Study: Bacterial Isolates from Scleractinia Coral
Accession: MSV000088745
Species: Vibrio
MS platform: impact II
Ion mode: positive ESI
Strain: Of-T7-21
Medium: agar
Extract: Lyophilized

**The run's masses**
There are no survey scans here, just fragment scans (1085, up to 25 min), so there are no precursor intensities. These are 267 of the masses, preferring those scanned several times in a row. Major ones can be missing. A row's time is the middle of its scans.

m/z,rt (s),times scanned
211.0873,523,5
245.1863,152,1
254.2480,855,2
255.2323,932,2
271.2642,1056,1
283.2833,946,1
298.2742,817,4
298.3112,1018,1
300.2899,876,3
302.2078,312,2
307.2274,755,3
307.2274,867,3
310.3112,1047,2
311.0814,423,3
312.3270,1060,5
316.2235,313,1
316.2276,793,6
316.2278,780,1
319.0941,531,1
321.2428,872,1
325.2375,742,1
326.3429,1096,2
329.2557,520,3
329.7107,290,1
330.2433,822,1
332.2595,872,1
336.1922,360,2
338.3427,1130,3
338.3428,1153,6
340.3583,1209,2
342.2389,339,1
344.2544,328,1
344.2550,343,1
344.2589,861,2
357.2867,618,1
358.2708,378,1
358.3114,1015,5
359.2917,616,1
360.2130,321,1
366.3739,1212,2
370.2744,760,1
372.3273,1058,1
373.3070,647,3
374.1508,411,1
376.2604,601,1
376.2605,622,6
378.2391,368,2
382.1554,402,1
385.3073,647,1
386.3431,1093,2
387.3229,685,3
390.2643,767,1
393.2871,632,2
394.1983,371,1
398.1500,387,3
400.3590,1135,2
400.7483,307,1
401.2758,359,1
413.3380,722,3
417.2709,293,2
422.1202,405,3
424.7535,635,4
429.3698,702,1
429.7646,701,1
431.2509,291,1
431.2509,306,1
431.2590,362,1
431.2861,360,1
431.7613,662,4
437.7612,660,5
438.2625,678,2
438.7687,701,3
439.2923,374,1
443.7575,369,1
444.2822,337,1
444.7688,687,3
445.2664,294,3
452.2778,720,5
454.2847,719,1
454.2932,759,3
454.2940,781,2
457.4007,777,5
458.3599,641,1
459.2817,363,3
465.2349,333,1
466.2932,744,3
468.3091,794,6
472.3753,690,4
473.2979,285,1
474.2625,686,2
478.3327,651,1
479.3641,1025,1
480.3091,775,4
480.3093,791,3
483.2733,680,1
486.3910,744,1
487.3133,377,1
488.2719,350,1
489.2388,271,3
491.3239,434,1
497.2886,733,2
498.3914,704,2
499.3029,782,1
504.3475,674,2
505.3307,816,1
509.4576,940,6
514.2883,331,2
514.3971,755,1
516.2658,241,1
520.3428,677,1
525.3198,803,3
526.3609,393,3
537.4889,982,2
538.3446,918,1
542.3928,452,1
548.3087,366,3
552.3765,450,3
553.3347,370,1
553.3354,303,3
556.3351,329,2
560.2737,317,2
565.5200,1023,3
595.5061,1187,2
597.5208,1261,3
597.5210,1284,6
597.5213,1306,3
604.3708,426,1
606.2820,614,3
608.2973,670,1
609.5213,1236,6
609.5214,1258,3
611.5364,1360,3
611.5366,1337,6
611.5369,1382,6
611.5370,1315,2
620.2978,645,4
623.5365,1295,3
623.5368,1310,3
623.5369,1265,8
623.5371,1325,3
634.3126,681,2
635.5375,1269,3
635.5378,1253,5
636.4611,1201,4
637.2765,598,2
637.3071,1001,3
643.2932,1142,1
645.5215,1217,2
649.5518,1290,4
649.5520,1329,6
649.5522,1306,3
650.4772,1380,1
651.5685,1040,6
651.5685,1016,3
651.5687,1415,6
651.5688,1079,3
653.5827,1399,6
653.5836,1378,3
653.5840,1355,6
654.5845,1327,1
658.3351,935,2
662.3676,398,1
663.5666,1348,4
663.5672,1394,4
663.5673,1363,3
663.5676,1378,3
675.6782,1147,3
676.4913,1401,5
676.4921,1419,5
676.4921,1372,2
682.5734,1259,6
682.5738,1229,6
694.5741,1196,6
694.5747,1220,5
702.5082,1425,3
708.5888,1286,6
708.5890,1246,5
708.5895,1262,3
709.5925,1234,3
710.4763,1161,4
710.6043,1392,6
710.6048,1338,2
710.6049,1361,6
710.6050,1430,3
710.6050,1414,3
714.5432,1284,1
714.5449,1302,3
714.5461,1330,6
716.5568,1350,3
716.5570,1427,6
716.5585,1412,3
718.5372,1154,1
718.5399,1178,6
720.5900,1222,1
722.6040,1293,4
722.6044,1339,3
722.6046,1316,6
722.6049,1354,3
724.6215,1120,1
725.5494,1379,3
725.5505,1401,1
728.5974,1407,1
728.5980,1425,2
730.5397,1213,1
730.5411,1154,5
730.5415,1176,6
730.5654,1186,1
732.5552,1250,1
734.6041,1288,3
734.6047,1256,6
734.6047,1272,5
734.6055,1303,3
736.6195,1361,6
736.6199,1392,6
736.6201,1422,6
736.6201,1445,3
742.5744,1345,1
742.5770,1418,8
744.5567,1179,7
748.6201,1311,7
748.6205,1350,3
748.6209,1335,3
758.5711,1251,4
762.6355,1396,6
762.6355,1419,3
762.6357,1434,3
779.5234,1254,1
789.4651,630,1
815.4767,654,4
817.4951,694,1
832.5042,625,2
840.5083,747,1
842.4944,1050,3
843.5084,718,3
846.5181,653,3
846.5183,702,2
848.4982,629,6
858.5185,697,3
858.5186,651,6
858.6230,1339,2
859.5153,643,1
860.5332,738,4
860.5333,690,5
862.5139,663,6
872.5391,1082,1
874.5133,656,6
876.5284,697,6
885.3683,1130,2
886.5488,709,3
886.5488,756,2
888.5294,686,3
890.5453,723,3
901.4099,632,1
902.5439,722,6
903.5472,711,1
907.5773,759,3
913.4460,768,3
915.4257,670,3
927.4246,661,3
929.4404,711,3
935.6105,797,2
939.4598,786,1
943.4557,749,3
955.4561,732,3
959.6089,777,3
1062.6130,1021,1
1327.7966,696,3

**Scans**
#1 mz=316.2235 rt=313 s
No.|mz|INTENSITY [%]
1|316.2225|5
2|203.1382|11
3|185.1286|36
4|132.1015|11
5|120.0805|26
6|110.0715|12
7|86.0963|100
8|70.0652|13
Tentatively Ala-Leu-Ile, CCC(C)C(NC(=O)C(CC(C)C)NC(=O)C(C)N)C(=O)O or a related isomer (C15H29N3O4, [M+H]+).
Assigned peaks: 316.2225 C15H30N3O4+ (precursor); 203.1382 C9H19N2O3+ loss of C6H11NO; 185.1286 C9H17N2O2+ loss of C6H13NO2; 132.1015 C6H14NO2+ loss of C9H16N2O2; 120.0805 C8H10N+; 110.0715 C5H8N3+; 86.0963 C5H12N+; 70.0652 C4H8N+

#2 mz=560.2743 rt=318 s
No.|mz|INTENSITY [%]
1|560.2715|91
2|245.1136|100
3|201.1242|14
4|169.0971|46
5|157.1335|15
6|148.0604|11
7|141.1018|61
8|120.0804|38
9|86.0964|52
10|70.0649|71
Likely CC(N)C(=O)N1CCCC1C(=O)NC(Cc1ccccc1)C(=O)N1CCCC1C(=O)NC(CCC(=O)O)C(=O)O or a close isomer (C27H37N5O8, [M+H]+). Class: Polypeptides.
Assigned peaks: 560.2715 C27H38N5O8+ (precursor); 245.1136 C10H17N2O5+; 201.1242 C9H17N2O3+; 169.0971 C8H13N2O2+; 157.1335 C8H17N2O+; 148.0604 C5H10NO4+; 141.1018 C7H13N2O+; 120.0804 C8H10N+; 86.0964 C5H12N+; 70.0649 C4H8N+

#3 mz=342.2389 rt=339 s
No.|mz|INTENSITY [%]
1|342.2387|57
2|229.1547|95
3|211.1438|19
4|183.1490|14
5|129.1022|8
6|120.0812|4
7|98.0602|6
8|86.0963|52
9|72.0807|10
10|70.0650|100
Level 2: diprotin A | C17H31N3O4 | [M+H]+ | C1CCC(C(=O)NC(C(=O)O)C(C)CC)N1C(=O)C(N)C(C)CC Regioisomers cannot be ruled out by MS2. Class: Carboxylic acids and derivatives.
Assigned peaks: 342.2387 C17H32N3O4+ (precursor); 229.1547 C11H21N2O3+ loss of C6H11NO; 211.1438 C11H19N2O2+ loss of C6H13NO2; 183.1490 C10H19N2O+ loss of C7H13NO3; 129.1022 C6H13N2O+; 98.0602 C5H8NO+; 86.0963 C5H12N+; 72.0807 C4H10N+; 70.0650 C4H8N+

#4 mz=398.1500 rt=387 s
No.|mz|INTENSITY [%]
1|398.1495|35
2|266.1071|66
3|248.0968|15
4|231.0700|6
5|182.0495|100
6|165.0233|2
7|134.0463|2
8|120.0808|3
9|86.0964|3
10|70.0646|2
Tentatively 2-Methylthioribosyl-trans-zeatin, CSc1nc(NCC=C(C)CO)c2ncn(C3OC(CO)C(O)C3O)c2n1 (C16H23N5O5S, [M+H]+).
Structure candidates for C16H23N5O5S [M+H]+, most likely first: 2-Methylthioribosyl-trans-zeatin, CSc1nc(NCC=C(C)CO)c2ncn(C3OC(CO)C(O)C3O)c2n1, p=70%; none of these, p=30%
Assigned peaks: 398.1495 C16H24N5O5S+ (precursor); 266.1071 C11H16N5OS+ loss of C5H8O4; 248.0968 C11H14N5S+ loss of C5H10O5; 231.0700 C11H11N4S+ loss of C5H13NO5; 182.0495 C6H8N5S+

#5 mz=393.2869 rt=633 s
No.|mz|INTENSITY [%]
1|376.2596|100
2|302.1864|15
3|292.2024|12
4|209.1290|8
Tentatively CC(C)(C)C(=O)Nc1cc(NC(=O)C(C)(C)C)cc(NC(=O)C(C)(C)C)c1 (C21H33N3O3, [M+NH4]+). Class: Benzene and substituted derivatives.
Structure candidates for C21H33N3O3 [M+NH4]+, most likely first: CC(C)(C)C(=O)Nc1cc(NC(=O)C(C)(C)C)cc(NC(=O)C(C)(C)C)c1, p=65%; N-[3,5-bis(2-methylbutanoylamino)phenyl]-2-methylbutanamide, CCC(C)C(=O)Nc1cc(NC(=O)C(C)CC)cc(NC(=O)C(C)CC)c1, p=5%; none of these, p=30%
Assigned peaks: 376.2596 C21H34N3O3+ loss of NH3; 302.1864 C19H26O3+•; 292.2024 C16H26N3O2+ loss of C5H11NO; 209.1290 C11H17N2O2+ loss of C10H20N2O

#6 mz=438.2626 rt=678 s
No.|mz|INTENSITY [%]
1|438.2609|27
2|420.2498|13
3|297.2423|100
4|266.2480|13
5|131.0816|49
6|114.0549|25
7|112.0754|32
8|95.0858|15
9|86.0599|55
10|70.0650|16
Lipid: LPE 15:1 (C20H40NO7P, [M+H]+).
Assigned peaks: 438.2609 C20H41NO7P+ (precursor); 420.2498 C20H39NO6P+ loss of H2O; 297.2423 C18H33O3+ loss of C2H8NO4P; 266.2480 C17H32NO+ loss of C3H9O6P; 114.0549 C5H8NO2+; 112.0754 C6H10NO+; 95.0858 C7H11+; 86.0599 C4H8NO+; 70.0650 C4H8N+

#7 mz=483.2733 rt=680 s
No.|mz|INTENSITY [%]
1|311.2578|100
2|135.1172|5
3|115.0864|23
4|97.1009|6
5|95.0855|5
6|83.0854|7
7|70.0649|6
Tentatively the lipid LPG 16:1 (C22H43O9P, [M+H]+).
Assigned peaks: 311.2578 C19H35O3+ loss of C3H9O6P; 135.1172 C10H15+; 97.1009 C7H13+; 95.0855 C7H11+; 83.0854 C6H11+

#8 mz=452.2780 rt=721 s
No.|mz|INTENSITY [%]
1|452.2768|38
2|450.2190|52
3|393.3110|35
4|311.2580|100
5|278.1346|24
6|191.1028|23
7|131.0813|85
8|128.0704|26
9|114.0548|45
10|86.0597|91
[M+H]+ of LPE 16:1, C21H42NO7P (rule-based lipid annotation).
Assigned peaks: 452.2768 C21H43NO7P+ (precursor); 311.2580 C19H35O3+ loss of C2H8NO4P; 128.0704 C6H10NO2+; 114.0548 C5H8NO2+; 86.0597 C4H8NO+

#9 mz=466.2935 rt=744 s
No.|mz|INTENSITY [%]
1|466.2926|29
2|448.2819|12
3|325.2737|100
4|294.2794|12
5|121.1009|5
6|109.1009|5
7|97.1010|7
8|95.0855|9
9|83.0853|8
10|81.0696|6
LPE 17:1, C22H44NO7P, [M+H]+; lysophosphatidylethanolamine by its class-specific fragments.
Assigned peaks: 466.2926 C22H45NO7P+ (precursor); 448.2819 C22H43NO6P+ loss of H2O; 325.2737 C20H37O3+ loss of C2H8NO4P; 294.2794 C19H36NO+ loss of C3H9O6P; 121.1009 C9H13+; 109.1009 C8H13+; 97.1010 C7H13+; 95.0855 C7H11+; 83.0853 C6H11+; 81.0696 C6H9+

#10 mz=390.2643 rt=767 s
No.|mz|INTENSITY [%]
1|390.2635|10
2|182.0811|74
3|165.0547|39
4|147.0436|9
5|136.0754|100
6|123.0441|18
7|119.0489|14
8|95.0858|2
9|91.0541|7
Tentatively the lipid FA 14:1 amide of tyrosine (C23H35NO4, [M+H]+).
Assigned peaks: 390.2635 C23H36NO4+ (precursor); 182.0811 C9H12NO3+; 165.0547 C9H9O3+; 147.0436 C9H7O2+; 136.0754 C8H10NO+; 123.0441 C7H7O2+; 119.0489 C8H7O+; 91.0541 C7H7+

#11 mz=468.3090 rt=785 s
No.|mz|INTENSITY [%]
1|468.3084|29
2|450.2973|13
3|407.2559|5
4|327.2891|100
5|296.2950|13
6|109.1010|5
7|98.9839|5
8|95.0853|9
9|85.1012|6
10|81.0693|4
Fragments are those of a lysophosphatidylethanolamine. Mass fits LPE 17:0, C22H46NO7P, as [M+H]+. Branching and the place of the chain on the backbone are not determined.
Assigned peaks: 468.3084 C22H47NO7P+ (precursor); 450.2973 C22H45NO6P+ loss of H2O; 407.2559 C20H40O6P+ loss of C2H7NO; 327.2891 C20H39O3+ loss of C2H8NO4P; 296.2950 C19H38NO+ loss of C3H9O6P; 109.1010 C8H13+; 98.9839 H4O4P+; 95.0853 C7H11+; 85.1012 C6H13+; 81.0693 C6H9+

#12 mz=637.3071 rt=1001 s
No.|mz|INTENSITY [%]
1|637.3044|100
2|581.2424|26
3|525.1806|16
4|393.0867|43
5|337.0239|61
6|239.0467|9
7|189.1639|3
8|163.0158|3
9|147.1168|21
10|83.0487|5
Tentatively CC(C)(C)c1ccc(OP2(=O)OCC3(CO2)COP(=O)(Oc2ccc(C(C)(C)C)cc2C(C)(C)C)OC3)c(C(C)(C)C)c1 (C33H50O8P2, [M+H]+).
Structure candidates for C33H50O8P2 [M+H]+, most likely first: CC(C)(C)c1ccc(OP2(=O)OCC3(CO2)COP(=O)(Oc2ccc(C(C)(C)C)cc2C(C)(C)C)OC3)c(C(C)(C)C)c1, p=63%; none of these, p=37%
Assigned peaks: 637.3044 C33H51O8P2+ (precursor); 581.2424 C29H43O8P2+ loss of C4H8; 525.1806 C25H35O8P2+ loss of C8H16; 393.0867 C15H23O8P2+; 337.0239 C11H15O8P2+; 239.0467 C11H12O4P+; 189.1639 C14H21+; 163.0158 C5H8O4P+; 147.1168 C11H15+; 83.0487 C5H7O+

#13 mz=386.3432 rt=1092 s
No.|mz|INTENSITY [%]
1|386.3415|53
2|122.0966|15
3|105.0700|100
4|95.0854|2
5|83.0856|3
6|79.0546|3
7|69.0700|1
Tentatively the lipid FA 18:1 amide of phenethylamine (C26H43NO, [M+H]+).
Assigned peaks: 386.3415 C26H44NO+ (precursor); 122.0966 C8H12N+; 105.0700 C8H9+

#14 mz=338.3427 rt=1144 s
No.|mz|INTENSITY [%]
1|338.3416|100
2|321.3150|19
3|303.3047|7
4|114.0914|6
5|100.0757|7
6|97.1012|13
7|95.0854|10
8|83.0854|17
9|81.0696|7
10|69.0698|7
Tentative: FA 22:1 amide (C22H43NO, [M+H]+). Compound class: fatty acid amide.
Assigned peaks: 338.3416 C22H44NO+ (precursor); 321.3150 C22H41O+ loss of NH3; 303.3047 C22H39+ loss of H2O + NH3; 114.0914 C6H12NO+; 100.0757 C5H10NO+; 97.1012 C7H13+; 95.0854 C7H11+; 83.0854 C6H11+; 81.0696 C6H9+; 69.0698 C5H9+

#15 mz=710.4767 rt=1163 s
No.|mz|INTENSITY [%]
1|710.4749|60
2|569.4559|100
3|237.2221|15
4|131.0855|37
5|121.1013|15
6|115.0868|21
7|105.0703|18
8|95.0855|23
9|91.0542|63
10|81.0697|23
Lipid: PE 34:5 (C39H68NO8P, [M+H]+).
Assigned peaks: 710.4749 C39H69NO8P+ (precursor); 569.4559 C37H61O4+ loss of C2H8NO4P; 131.0855 C10H11+; 121.1013 C9H13+; 105.0703 C8H9+; 95.0855 C7H11+; 91.0542 C7H7+; 81.0697 C6H9+

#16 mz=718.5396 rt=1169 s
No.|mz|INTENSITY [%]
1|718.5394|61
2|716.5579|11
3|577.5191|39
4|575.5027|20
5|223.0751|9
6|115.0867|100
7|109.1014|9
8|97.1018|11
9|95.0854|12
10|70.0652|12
Fragments are those of a phosphatidylethanolamine. Mass fits PE 34:1, C39H76NO8P, as [M+H]+. Only the total of carbons and double bonds is known.
Assigned peaks: 718.5394 C39H77NO8P+ (precursor); 577.5191 C37H69O4+ loss of C2H8NO4P; 575.5027 C37H67O4+; 223.0751 C15H11O2+; 109.1014 C8H13+; 97.1018 C7H13+; 95.0854 C7H11+; 70.0652 C4H8N+

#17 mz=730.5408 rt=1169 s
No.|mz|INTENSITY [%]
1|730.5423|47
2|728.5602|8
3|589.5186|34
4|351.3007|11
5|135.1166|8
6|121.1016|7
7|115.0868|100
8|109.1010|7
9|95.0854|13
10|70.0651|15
Fragments are those of a phosphatidylethanolamine. Mass fits PE 35:2, C40H76NO8P, as [M+H]+.
Assigned peaks: 730.5423 C40H77NO8P+ (precursor); 589.5186 C38H69O4+ loss of C2H8NO4P; 351.3007 C19H44O3P+; 135.1166 C10H15+; 121.1016 C9H13+; 109.1010 C8H13+; 95.0854 C7H11+; 70.0651 C4H8N+

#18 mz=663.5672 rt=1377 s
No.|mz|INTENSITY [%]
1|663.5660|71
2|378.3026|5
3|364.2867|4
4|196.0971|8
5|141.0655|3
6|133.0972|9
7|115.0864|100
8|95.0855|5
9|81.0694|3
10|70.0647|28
Tentatively CCCCCCCC=CCCCCCCCC(=O)OC(C=CCCCCCCCC)CCCCCCC(=O)NC(CCCN)C(=O)O or a related isomer (C40H74N2O5, [M+H]+).
Structure candidates for C40H74N2O5 [M+H]+, most likely first: CCCCCCCC=CCCCCCCCC(=O)OC(C=CCCCCCCCC)CCCCCCC(=O)NC(CCCN)C(=O)O, p=9%; CCCCCC=CCC=CCCCCCCCC(=O)OC(CCCCCCCC)CCCCCCCC(=O)NC(CCCN)C(=O)O, p=7%; CCCCC=CCC=CC(CCCCCCC(=O)NC(CCCN)C(=O)O)OC(=O)CCCCCCCCCCCCCCCCC, p=6%; CCCCCC=CCC=CCCCCCCCCCC(=O)OC(CCCCCCC)CCCCCCC(=O)NC(CCCN)C(=O)O, p=6%; CCCCCCC=CCC=CCCCCCCCC(=O)OC(CCCCCCCC)CCCCCCC(=O)NC(CCCN)C(=O)O, p=5%; none of these, p=67%
Assigned peaks: 663.5660 C40H75N2O5+ (precursor); 196.0971 C10H14NO3+; 133.0972 C5H13N2O2+; 115.0864 C5H11N2O+; 95.0855 C7H11+; 70.0647 C4H8N+

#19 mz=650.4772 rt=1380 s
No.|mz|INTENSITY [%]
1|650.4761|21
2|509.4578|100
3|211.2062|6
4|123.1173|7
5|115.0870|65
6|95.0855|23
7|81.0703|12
PE 29:0, C34H68NO8P, [M+H]+; phosphatidylethanolamine by its class-specific fragments.
Assigned peaks: 650.4761 C34H69NO8P+ (precursor); 211.2062 C14H27O+; 123.1173 C9H15+; 95.0855 C7H11+; 81.0703 C6H9+

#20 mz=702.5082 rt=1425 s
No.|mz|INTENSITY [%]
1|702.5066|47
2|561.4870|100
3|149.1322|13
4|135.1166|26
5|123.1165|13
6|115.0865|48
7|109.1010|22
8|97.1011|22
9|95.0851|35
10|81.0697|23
[M+H]+ of PE 33:2, C38H72NO8P (rule-based lipid annotation).
Assigned peaks: 702.5066 C38H73NO8P+ (precursor); 561.4870 C36H65O4+ loss of C2H8NO4P; 149.1322 C11H17+; 135.1166 C10H15+; 123.1165 C9H15+; 109.1010 C8H13+; 97.1011 C7H13+; 95.0851 C7H11+; 81.0697 C6H9+

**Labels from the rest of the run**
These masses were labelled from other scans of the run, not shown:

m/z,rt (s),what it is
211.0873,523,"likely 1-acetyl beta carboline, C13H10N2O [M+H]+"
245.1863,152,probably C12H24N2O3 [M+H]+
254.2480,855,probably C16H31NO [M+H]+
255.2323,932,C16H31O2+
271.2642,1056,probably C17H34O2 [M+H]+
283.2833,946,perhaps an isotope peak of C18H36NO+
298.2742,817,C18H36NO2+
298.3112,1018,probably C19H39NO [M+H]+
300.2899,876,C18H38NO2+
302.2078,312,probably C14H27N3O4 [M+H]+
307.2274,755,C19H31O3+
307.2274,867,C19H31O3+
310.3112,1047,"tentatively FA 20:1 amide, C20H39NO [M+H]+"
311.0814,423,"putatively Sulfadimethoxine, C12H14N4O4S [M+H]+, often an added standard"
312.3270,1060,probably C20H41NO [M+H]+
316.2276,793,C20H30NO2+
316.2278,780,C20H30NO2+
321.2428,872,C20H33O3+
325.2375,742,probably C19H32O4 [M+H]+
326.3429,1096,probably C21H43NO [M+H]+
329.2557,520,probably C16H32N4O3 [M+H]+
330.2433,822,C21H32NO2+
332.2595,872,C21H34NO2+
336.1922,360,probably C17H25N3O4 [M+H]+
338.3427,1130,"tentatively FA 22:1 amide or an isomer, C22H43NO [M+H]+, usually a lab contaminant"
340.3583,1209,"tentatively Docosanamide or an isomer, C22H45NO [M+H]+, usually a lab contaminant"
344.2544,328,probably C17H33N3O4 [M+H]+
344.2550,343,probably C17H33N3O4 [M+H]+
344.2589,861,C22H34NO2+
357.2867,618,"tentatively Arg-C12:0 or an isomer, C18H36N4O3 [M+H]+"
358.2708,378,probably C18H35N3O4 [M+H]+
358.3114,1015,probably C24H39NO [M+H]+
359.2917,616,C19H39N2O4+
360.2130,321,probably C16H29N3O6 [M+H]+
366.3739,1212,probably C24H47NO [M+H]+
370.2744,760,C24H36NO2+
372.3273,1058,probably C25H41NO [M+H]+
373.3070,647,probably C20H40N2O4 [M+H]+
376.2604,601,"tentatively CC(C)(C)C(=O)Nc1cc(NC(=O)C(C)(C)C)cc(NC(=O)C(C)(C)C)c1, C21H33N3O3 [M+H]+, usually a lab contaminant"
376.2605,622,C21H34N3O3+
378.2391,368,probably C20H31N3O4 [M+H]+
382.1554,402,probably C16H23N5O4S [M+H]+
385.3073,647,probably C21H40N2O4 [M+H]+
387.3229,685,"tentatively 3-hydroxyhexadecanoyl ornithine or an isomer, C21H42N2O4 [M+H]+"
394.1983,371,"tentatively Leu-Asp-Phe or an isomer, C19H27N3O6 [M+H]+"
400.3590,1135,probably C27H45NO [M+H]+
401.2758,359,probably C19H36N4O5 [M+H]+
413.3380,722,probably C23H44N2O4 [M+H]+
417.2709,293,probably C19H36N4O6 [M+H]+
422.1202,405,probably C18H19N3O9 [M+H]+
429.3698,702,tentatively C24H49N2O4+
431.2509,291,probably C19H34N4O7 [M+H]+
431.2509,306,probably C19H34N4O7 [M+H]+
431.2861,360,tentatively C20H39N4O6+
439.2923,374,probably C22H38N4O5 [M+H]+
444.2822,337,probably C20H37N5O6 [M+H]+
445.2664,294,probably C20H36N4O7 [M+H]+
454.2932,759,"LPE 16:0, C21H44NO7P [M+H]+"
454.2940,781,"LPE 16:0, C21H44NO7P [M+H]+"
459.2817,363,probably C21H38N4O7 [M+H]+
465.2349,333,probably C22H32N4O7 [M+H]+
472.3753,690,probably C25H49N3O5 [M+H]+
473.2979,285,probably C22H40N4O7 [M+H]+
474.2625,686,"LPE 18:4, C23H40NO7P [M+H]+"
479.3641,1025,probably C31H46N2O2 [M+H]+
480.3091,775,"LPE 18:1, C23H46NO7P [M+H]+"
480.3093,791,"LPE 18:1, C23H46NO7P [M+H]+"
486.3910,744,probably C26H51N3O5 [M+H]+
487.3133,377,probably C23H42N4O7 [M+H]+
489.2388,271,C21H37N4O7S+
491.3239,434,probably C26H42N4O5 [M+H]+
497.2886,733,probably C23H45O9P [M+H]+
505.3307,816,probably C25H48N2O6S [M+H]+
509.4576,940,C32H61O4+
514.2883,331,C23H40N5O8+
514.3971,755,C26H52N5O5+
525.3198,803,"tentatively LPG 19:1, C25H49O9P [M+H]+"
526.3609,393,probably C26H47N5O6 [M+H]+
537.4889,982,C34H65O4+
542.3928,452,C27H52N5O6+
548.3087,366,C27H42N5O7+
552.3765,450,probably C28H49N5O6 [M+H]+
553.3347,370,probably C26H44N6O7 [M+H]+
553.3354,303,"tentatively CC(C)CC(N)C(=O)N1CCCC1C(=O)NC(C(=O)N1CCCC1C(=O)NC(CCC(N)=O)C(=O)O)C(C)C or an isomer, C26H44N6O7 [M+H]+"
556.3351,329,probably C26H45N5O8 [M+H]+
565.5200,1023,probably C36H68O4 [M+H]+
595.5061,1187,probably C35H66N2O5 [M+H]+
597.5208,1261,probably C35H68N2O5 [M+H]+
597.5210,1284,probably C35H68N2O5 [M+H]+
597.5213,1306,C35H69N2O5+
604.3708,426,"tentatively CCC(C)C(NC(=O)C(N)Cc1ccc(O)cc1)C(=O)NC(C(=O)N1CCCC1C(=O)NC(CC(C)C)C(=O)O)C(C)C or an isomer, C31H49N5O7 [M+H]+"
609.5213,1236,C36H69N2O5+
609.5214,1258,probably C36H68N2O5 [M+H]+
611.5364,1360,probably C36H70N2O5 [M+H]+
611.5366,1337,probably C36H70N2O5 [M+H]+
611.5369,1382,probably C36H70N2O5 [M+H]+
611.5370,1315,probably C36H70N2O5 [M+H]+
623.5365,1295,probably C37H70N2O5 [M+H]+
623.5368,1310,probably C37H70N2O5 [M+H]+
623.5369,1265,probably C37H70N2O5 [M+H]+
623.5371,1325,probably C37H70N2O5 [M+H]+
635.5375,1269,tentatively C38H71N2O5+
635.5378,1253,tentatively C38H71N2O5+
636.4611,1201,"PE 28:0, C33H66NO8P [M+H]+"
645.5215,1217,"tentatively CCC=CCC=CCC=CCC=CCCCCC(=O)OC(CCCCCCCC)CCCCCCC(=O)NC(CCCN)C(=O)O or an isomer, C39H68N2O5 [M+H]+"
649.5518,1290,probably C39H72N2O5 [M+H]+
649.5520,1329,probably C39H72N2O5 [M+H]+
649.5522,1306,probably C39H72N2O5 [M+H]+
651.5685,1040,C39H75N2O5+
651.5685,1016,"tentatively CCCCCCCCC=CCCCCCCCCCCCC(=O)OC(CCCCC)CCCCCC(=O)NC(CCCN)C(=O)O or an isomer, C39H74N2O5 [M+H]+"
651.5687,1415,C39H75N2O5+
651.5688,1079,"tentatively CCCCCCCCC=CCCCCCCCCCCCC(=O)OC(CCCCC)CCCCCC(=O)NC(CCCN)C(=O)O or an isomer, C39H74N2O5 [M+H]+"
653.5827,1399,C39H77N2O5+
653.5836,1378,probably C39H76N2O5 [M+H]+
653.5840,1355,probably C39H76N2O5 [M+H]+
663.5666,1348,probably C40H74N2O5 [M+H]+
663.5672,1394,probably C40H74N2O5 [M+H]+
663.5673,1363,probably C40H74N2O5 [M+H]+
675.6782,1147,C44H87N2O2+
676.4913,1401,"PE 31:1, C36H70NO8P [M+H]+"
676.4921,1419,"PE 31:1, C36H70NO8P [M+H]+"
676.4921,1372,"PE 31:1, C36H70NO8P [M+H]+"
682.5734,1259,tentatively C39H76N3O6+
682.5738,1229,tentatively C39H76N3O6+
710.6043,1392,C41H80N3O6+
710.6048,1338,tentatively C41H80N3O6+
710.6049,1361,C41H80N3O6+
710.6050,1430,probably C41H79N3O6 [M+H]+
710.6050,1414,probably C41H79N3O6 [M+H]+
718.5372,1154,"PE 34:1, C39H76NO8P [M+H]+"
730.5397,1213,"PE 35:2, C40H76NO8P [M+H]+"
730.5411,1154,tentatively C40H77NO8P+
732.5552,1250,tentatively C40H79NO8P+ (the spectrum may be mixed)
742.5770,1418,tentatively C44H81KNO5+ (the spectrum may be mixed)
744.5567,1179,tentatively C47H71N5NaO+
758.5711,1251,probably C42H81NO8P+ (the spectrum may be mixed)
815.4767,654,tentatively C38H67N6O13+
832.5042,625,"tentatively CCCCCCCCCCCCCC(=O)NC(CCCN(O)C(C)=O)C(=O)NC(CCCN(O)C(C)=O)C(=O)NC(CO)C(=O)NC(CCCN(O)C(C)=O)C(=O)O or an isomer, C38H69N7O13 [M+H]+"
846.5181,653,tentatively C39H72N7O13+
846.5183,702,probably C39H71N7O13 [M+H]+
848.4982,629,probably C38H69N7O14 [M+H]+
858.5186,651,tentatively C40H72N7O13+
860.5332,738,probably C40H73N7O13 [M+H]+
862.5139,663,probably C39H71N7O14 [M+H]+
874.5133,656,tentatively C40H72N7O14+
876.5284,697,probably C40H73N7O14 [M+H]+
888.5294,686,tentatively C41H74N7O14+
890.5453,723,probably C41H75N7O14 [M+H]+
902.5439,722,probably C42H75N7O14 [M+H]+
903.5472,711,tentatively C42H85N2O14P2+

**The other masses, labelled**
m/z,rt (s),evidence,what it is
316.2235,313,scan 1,"tentatively Ala-Leu-Ile or an isomer, C15H29N3O4 [M+H]+"
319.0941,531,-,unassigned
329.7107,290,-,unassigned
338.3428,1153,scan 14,"tentatively FA 22:1 amide or an isomer, C22H43NO [M+H]+, usually a lab contaminant"
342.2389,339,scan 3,"putatively diprotin A or an isomer, C17H31N3O4 [M+H]+"
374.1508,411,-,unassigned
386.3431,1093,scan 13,"tentatively FA 18:1 amide of phenethylamine, C26H43NO [M+H]+"
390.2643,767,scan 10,"tentatively FA 14:1 amide of tyrosine, C23H35NO4 [M+H]+"
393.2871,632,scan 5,"tentatively CC(C)(C)C(=O)Nc1cc(NC(=O)C(C)(C)C)cc(NC(=O)C(C)(C)C)c1, C21H33N3O3 [M+NH4]+, usually a lab contaminant"
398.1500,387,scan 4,"tentatively 2-Methylthioribosyl-trans-zeatin, C16H23N5O5S [M+H]+"
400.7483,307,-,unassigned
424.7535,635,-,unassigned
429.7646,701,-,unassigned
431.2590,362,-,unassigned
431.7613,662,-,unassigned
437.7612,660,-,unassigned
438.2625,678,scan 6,"LPE 15:1, C20H40NO7P [M+H]+"
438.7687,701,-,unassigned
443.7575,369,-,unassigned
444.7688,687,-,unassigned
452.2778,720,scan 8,"LPE 16:1, C21H42NO7P [M+H]+"
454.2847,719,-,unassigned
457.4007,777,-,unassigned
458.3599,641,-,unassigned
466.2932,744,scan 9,"LPE 17:1, C22H44NO7P [M+H]+"
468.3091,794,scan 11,"LPE 17:0, C22H46NO7P [M+H]+"
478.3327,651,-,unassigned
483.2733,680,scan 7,"tentatively LPG 16:1, C22H43O9P [M+H]+"
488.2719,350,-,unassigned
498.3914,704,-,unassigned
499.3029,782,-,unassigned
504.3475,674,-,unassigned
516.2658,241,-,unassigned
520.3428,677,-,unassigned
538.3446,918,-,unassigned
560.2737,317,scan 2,"likely CC(N)C(=O)N1CCCC1C(=O)NC(Cc1ccccc1)C(=O)N1CCCC1C(=O)NC(CCC(=O)O)C(=O)O or an isomer, C27H37N5O8 [M+H]+"
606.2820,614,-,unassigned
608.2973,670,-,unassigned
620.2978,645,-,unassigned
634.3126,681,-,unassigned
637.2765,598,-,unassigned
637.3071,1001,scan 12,"tentatively CC(C)(C)c1ccc(OP2(=O)OCC3(CO2)COP(=O)(Oc2ccc(C(C)(C)C)cc2C(C)(C)C)OC3)c(C(C)(C)C)c1, C33H50O8P2 [M+H]+, usually a lab contaminant"
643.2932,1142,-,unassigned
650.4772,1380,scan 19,"PE 29:0, C34H68NO8P [M+H]+"
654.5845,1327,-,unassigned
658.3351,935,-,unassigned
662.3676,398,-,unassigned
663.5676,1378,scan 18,"tentatively CCCCCCCC=CCCCCCCCC(=O)OC(C=CCCCCCCCC)CCCCCCC(=O)NC(CCCN)C(=O)O or an isomer, C40H74N2O5 [M+H]+"
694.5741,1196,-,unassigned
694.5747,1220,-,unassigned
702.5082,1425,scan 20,"PE 33:2, C38H72NO8P [M+H]+"
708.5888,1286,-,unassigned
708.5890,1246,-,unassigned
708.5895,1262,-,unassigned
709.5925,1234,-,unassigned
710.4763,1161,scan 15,"PE 34:5, C39H68NO8P [M+H]+"
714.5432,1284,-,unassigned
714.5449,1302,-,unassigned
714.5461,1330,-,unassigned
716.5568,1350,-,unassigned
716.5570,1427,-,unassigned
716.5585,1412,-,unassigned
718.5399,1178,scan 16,"PE 34:1, C39H76NO8P [M+H]+"
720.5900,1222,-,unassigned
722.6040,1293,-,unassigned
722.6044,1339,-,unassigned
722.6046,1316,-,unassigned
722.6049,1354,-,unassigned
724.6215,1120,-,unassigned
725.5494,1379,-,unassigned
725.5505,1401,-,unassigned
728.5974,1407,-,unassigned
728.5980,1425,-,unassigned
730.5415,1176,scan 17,"PE 35:2, C40H76NO8P [M+H]+"
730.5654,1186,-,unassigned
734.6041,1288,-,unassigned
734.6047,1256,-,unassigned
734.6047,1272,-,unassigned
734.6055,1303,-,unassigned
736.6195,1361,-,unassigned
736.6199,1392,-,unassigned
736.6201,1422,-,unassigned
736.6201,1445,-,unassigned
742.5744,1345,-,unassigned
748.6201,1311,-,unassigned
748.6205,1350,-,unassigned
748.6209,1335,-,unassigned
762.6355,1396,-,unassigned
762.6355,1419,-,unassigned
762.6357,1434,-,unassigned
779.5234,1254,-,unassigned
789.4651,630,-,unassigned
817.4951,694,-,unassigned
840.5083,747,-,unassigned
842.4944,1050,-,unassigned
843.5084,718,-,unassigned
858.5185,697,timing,probably [M+H-H2O]+ of the molecule that gives 876.5284 (C40H73N7O14)
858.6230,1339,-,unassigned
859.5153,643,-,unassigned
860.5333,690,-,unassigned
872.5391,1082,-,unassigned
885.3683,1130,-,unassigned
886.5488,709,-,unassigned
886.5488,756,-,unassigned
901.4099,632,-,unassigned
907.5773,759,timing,probably [2M+H]+ of the molecule that gives 454.2932 (LPE 16:0)
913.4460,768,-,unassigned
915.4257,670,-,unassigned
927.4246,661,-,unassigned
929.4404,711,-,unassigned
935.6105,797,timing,probably [2M+H]+ of the molecule that gives 468.3091 (LPE 17:0)
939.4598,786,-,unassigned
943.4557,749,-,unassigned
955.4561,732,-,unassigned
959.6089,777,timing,probably [2M+H]+ of the molecule that gives 480.3091 (LPE 18:1)
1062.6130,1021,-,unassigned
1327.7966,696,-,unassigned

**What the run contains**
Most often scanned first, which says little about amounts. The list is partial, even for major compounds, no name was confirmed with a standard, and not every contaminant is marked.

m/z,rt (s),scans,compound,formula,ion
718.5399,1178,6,PE 34:1,C39H76NO8P,[M+H]+
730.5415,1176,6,PE 35:2,C40H76NO8P,[M+H]+
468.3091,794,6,LPE 17:0,C22H46NO7P,[M+H]+
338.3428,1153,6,"tentatively FA 22:1 amide or an isomer, usually a lab contaminant",C22H43NO,[M+H]+
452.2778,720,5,LPE 16:1,C21H42NO7P,[M+H]+
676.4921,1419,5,PE 31:1,C36H70NO8P,[M+H]+
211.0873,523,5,likely 1-acetyl beta carboline,C13H10N2O,[M+H]+
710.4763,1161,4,PE 34:5,C39H68NO8P,[M+H]+
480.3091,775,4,LPE 18:1,C23H46NO7P,[M+H]+
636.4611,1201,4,PE 28:0,C33H66NO8P,[M+H]+
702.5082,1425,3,PE 33:2,C38H72NO8P,[M+H]+
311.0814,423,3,"putatively Sulfadimethoxine, often an added standard",C12H14N4O4S,[M+H]+
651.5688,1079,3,tentatively CCCCCCCCC=CCCCCCCCCCCCC(=O)OC(CCCCC)CCCCCC(=O)NC(CCCN)C(=O)O or an isomer,C39H74N2O5,[M+H]+
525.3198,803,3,tentatively LPG 19:1,C25H49O9P,[M+H]+
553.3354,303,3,tentatively CC(C)CC(N)C(=O)N1CCCC1C(=O)NC(C(=O)N1CCCC1C(=O)NC(CCC(N)=O)C(=O)O)C(C)C or an isomer,C26H44N6O7,[M+H]+
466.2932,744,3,LPE 17:1,C22H44NO7P,[M+H]+
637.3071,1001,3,"tentatively CC(C)(C)c1ccc(OP2(=O)OCC3(CO2)COP(=O)(Oc2ccc(C(C)(C)C)cc2C(C)(C)C)OC3)c(C(C)(C)C)c1, usually a lab contaminant",C33H50O8P2,[M+H]+
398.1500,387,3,tentatively 2-Methylthioribosyl-trans-zeatin,C16H23N5O5S,[M+H]+
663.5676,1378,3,tentatively CCCCCCCC=CCCCCCCCC(=O)OC(C=CCCCCCCCC)CCCCCCC(=O)NC(CCCN)C(=O)O or an isomer,C40H74N2O5,[M+H]+
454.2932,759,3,LPE 16:0,C21H44NO7P,[M+H]+
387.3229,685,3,tentatively 3-hydroxyhexadecanoyl ornithine or an isomer,C21H42N2O4,[M+H]+
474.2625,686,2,LPE 18:4,C23H40NO7P,[M+H]+
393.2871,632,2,"tentatively CC(C)(C)C(=O)Nc1cc(NC(=O)C(C)(C)C)cc(NC(=O)C(C)(C)C)c1, usually a lab contaminant",C21H33N3O3,[M+NH4]+
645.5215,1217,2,tentatively CCC=CCC=CCC=CCC=CCCCCC(=O)OC(CCCCCCCC)CCCCCCC(=O)NC(CCCN)C(=O)O or an isomer,C39H68N2O5,[M+H]+
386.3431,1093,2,tentatively FA 18:1 amide of phenethylamine,C26H43NO,[M+H]+
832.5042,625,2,tentatively CCCCCCCCCCCCCC(=O)NC(CCCN(O)C(C)=O)C(=O)NC(CCCN(O)C(C)=O)C(=O)NC(CO)C(=O)NC(CCCN(O)C(C)=O)C(=O)O or an isomer,C38H69N7O13,[M+H]+
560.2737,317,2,likely CC(N)C(=O)N1CCCC1C(=O)NC(Cc1ccccc1)C(=O)N1CCCC1C(=O)NC(CCC(=O)O)C(=O)O or an isomer,C27H37N5O8,[M+H]+
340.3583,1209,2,"tentatively Docosanamide or an isomer, usually a lab contaminant",C22H45NO,[M+H]+
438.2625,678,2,LPE 15:1,C20H40NO7P,[M+H]+
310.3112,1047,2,tentatively FA 20:1 amide,C20H39NO,[M+H]+
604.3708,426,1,tentatively CCC(C)C(NC(=O)C(N)Cc1ccc(O)cc1)C(=O)NC(C(=O)N1CCCC1C(=O)NC(CC(C)C)C(=O)O)C(C)C or an isomer,C31H49N5O7,[M+H]+
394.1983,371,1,tentatively Leu-Asp-Phe or an isomer,C19H27N3O6,[M+H]+
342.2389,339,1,putatively diprotin A or an isomer,C17H31N3O4,[M+H]+
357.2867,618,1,tentatively Arg-C12:0 or an isomer,C18H36N4O3,[M+H]+
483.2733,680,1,tentatively LPG 16:1,C22H43O9P,[M+H]+
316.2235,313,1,tentatively Ala-Leu-Ile or an isomer,C15H29N3O4,[M+H]+
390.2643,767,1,tentatively FA 14:1 amide of tyrosine,C23H35NO4,[M+H]+
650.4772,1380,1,PE 29:0,C34H68NO8P,[M+H]+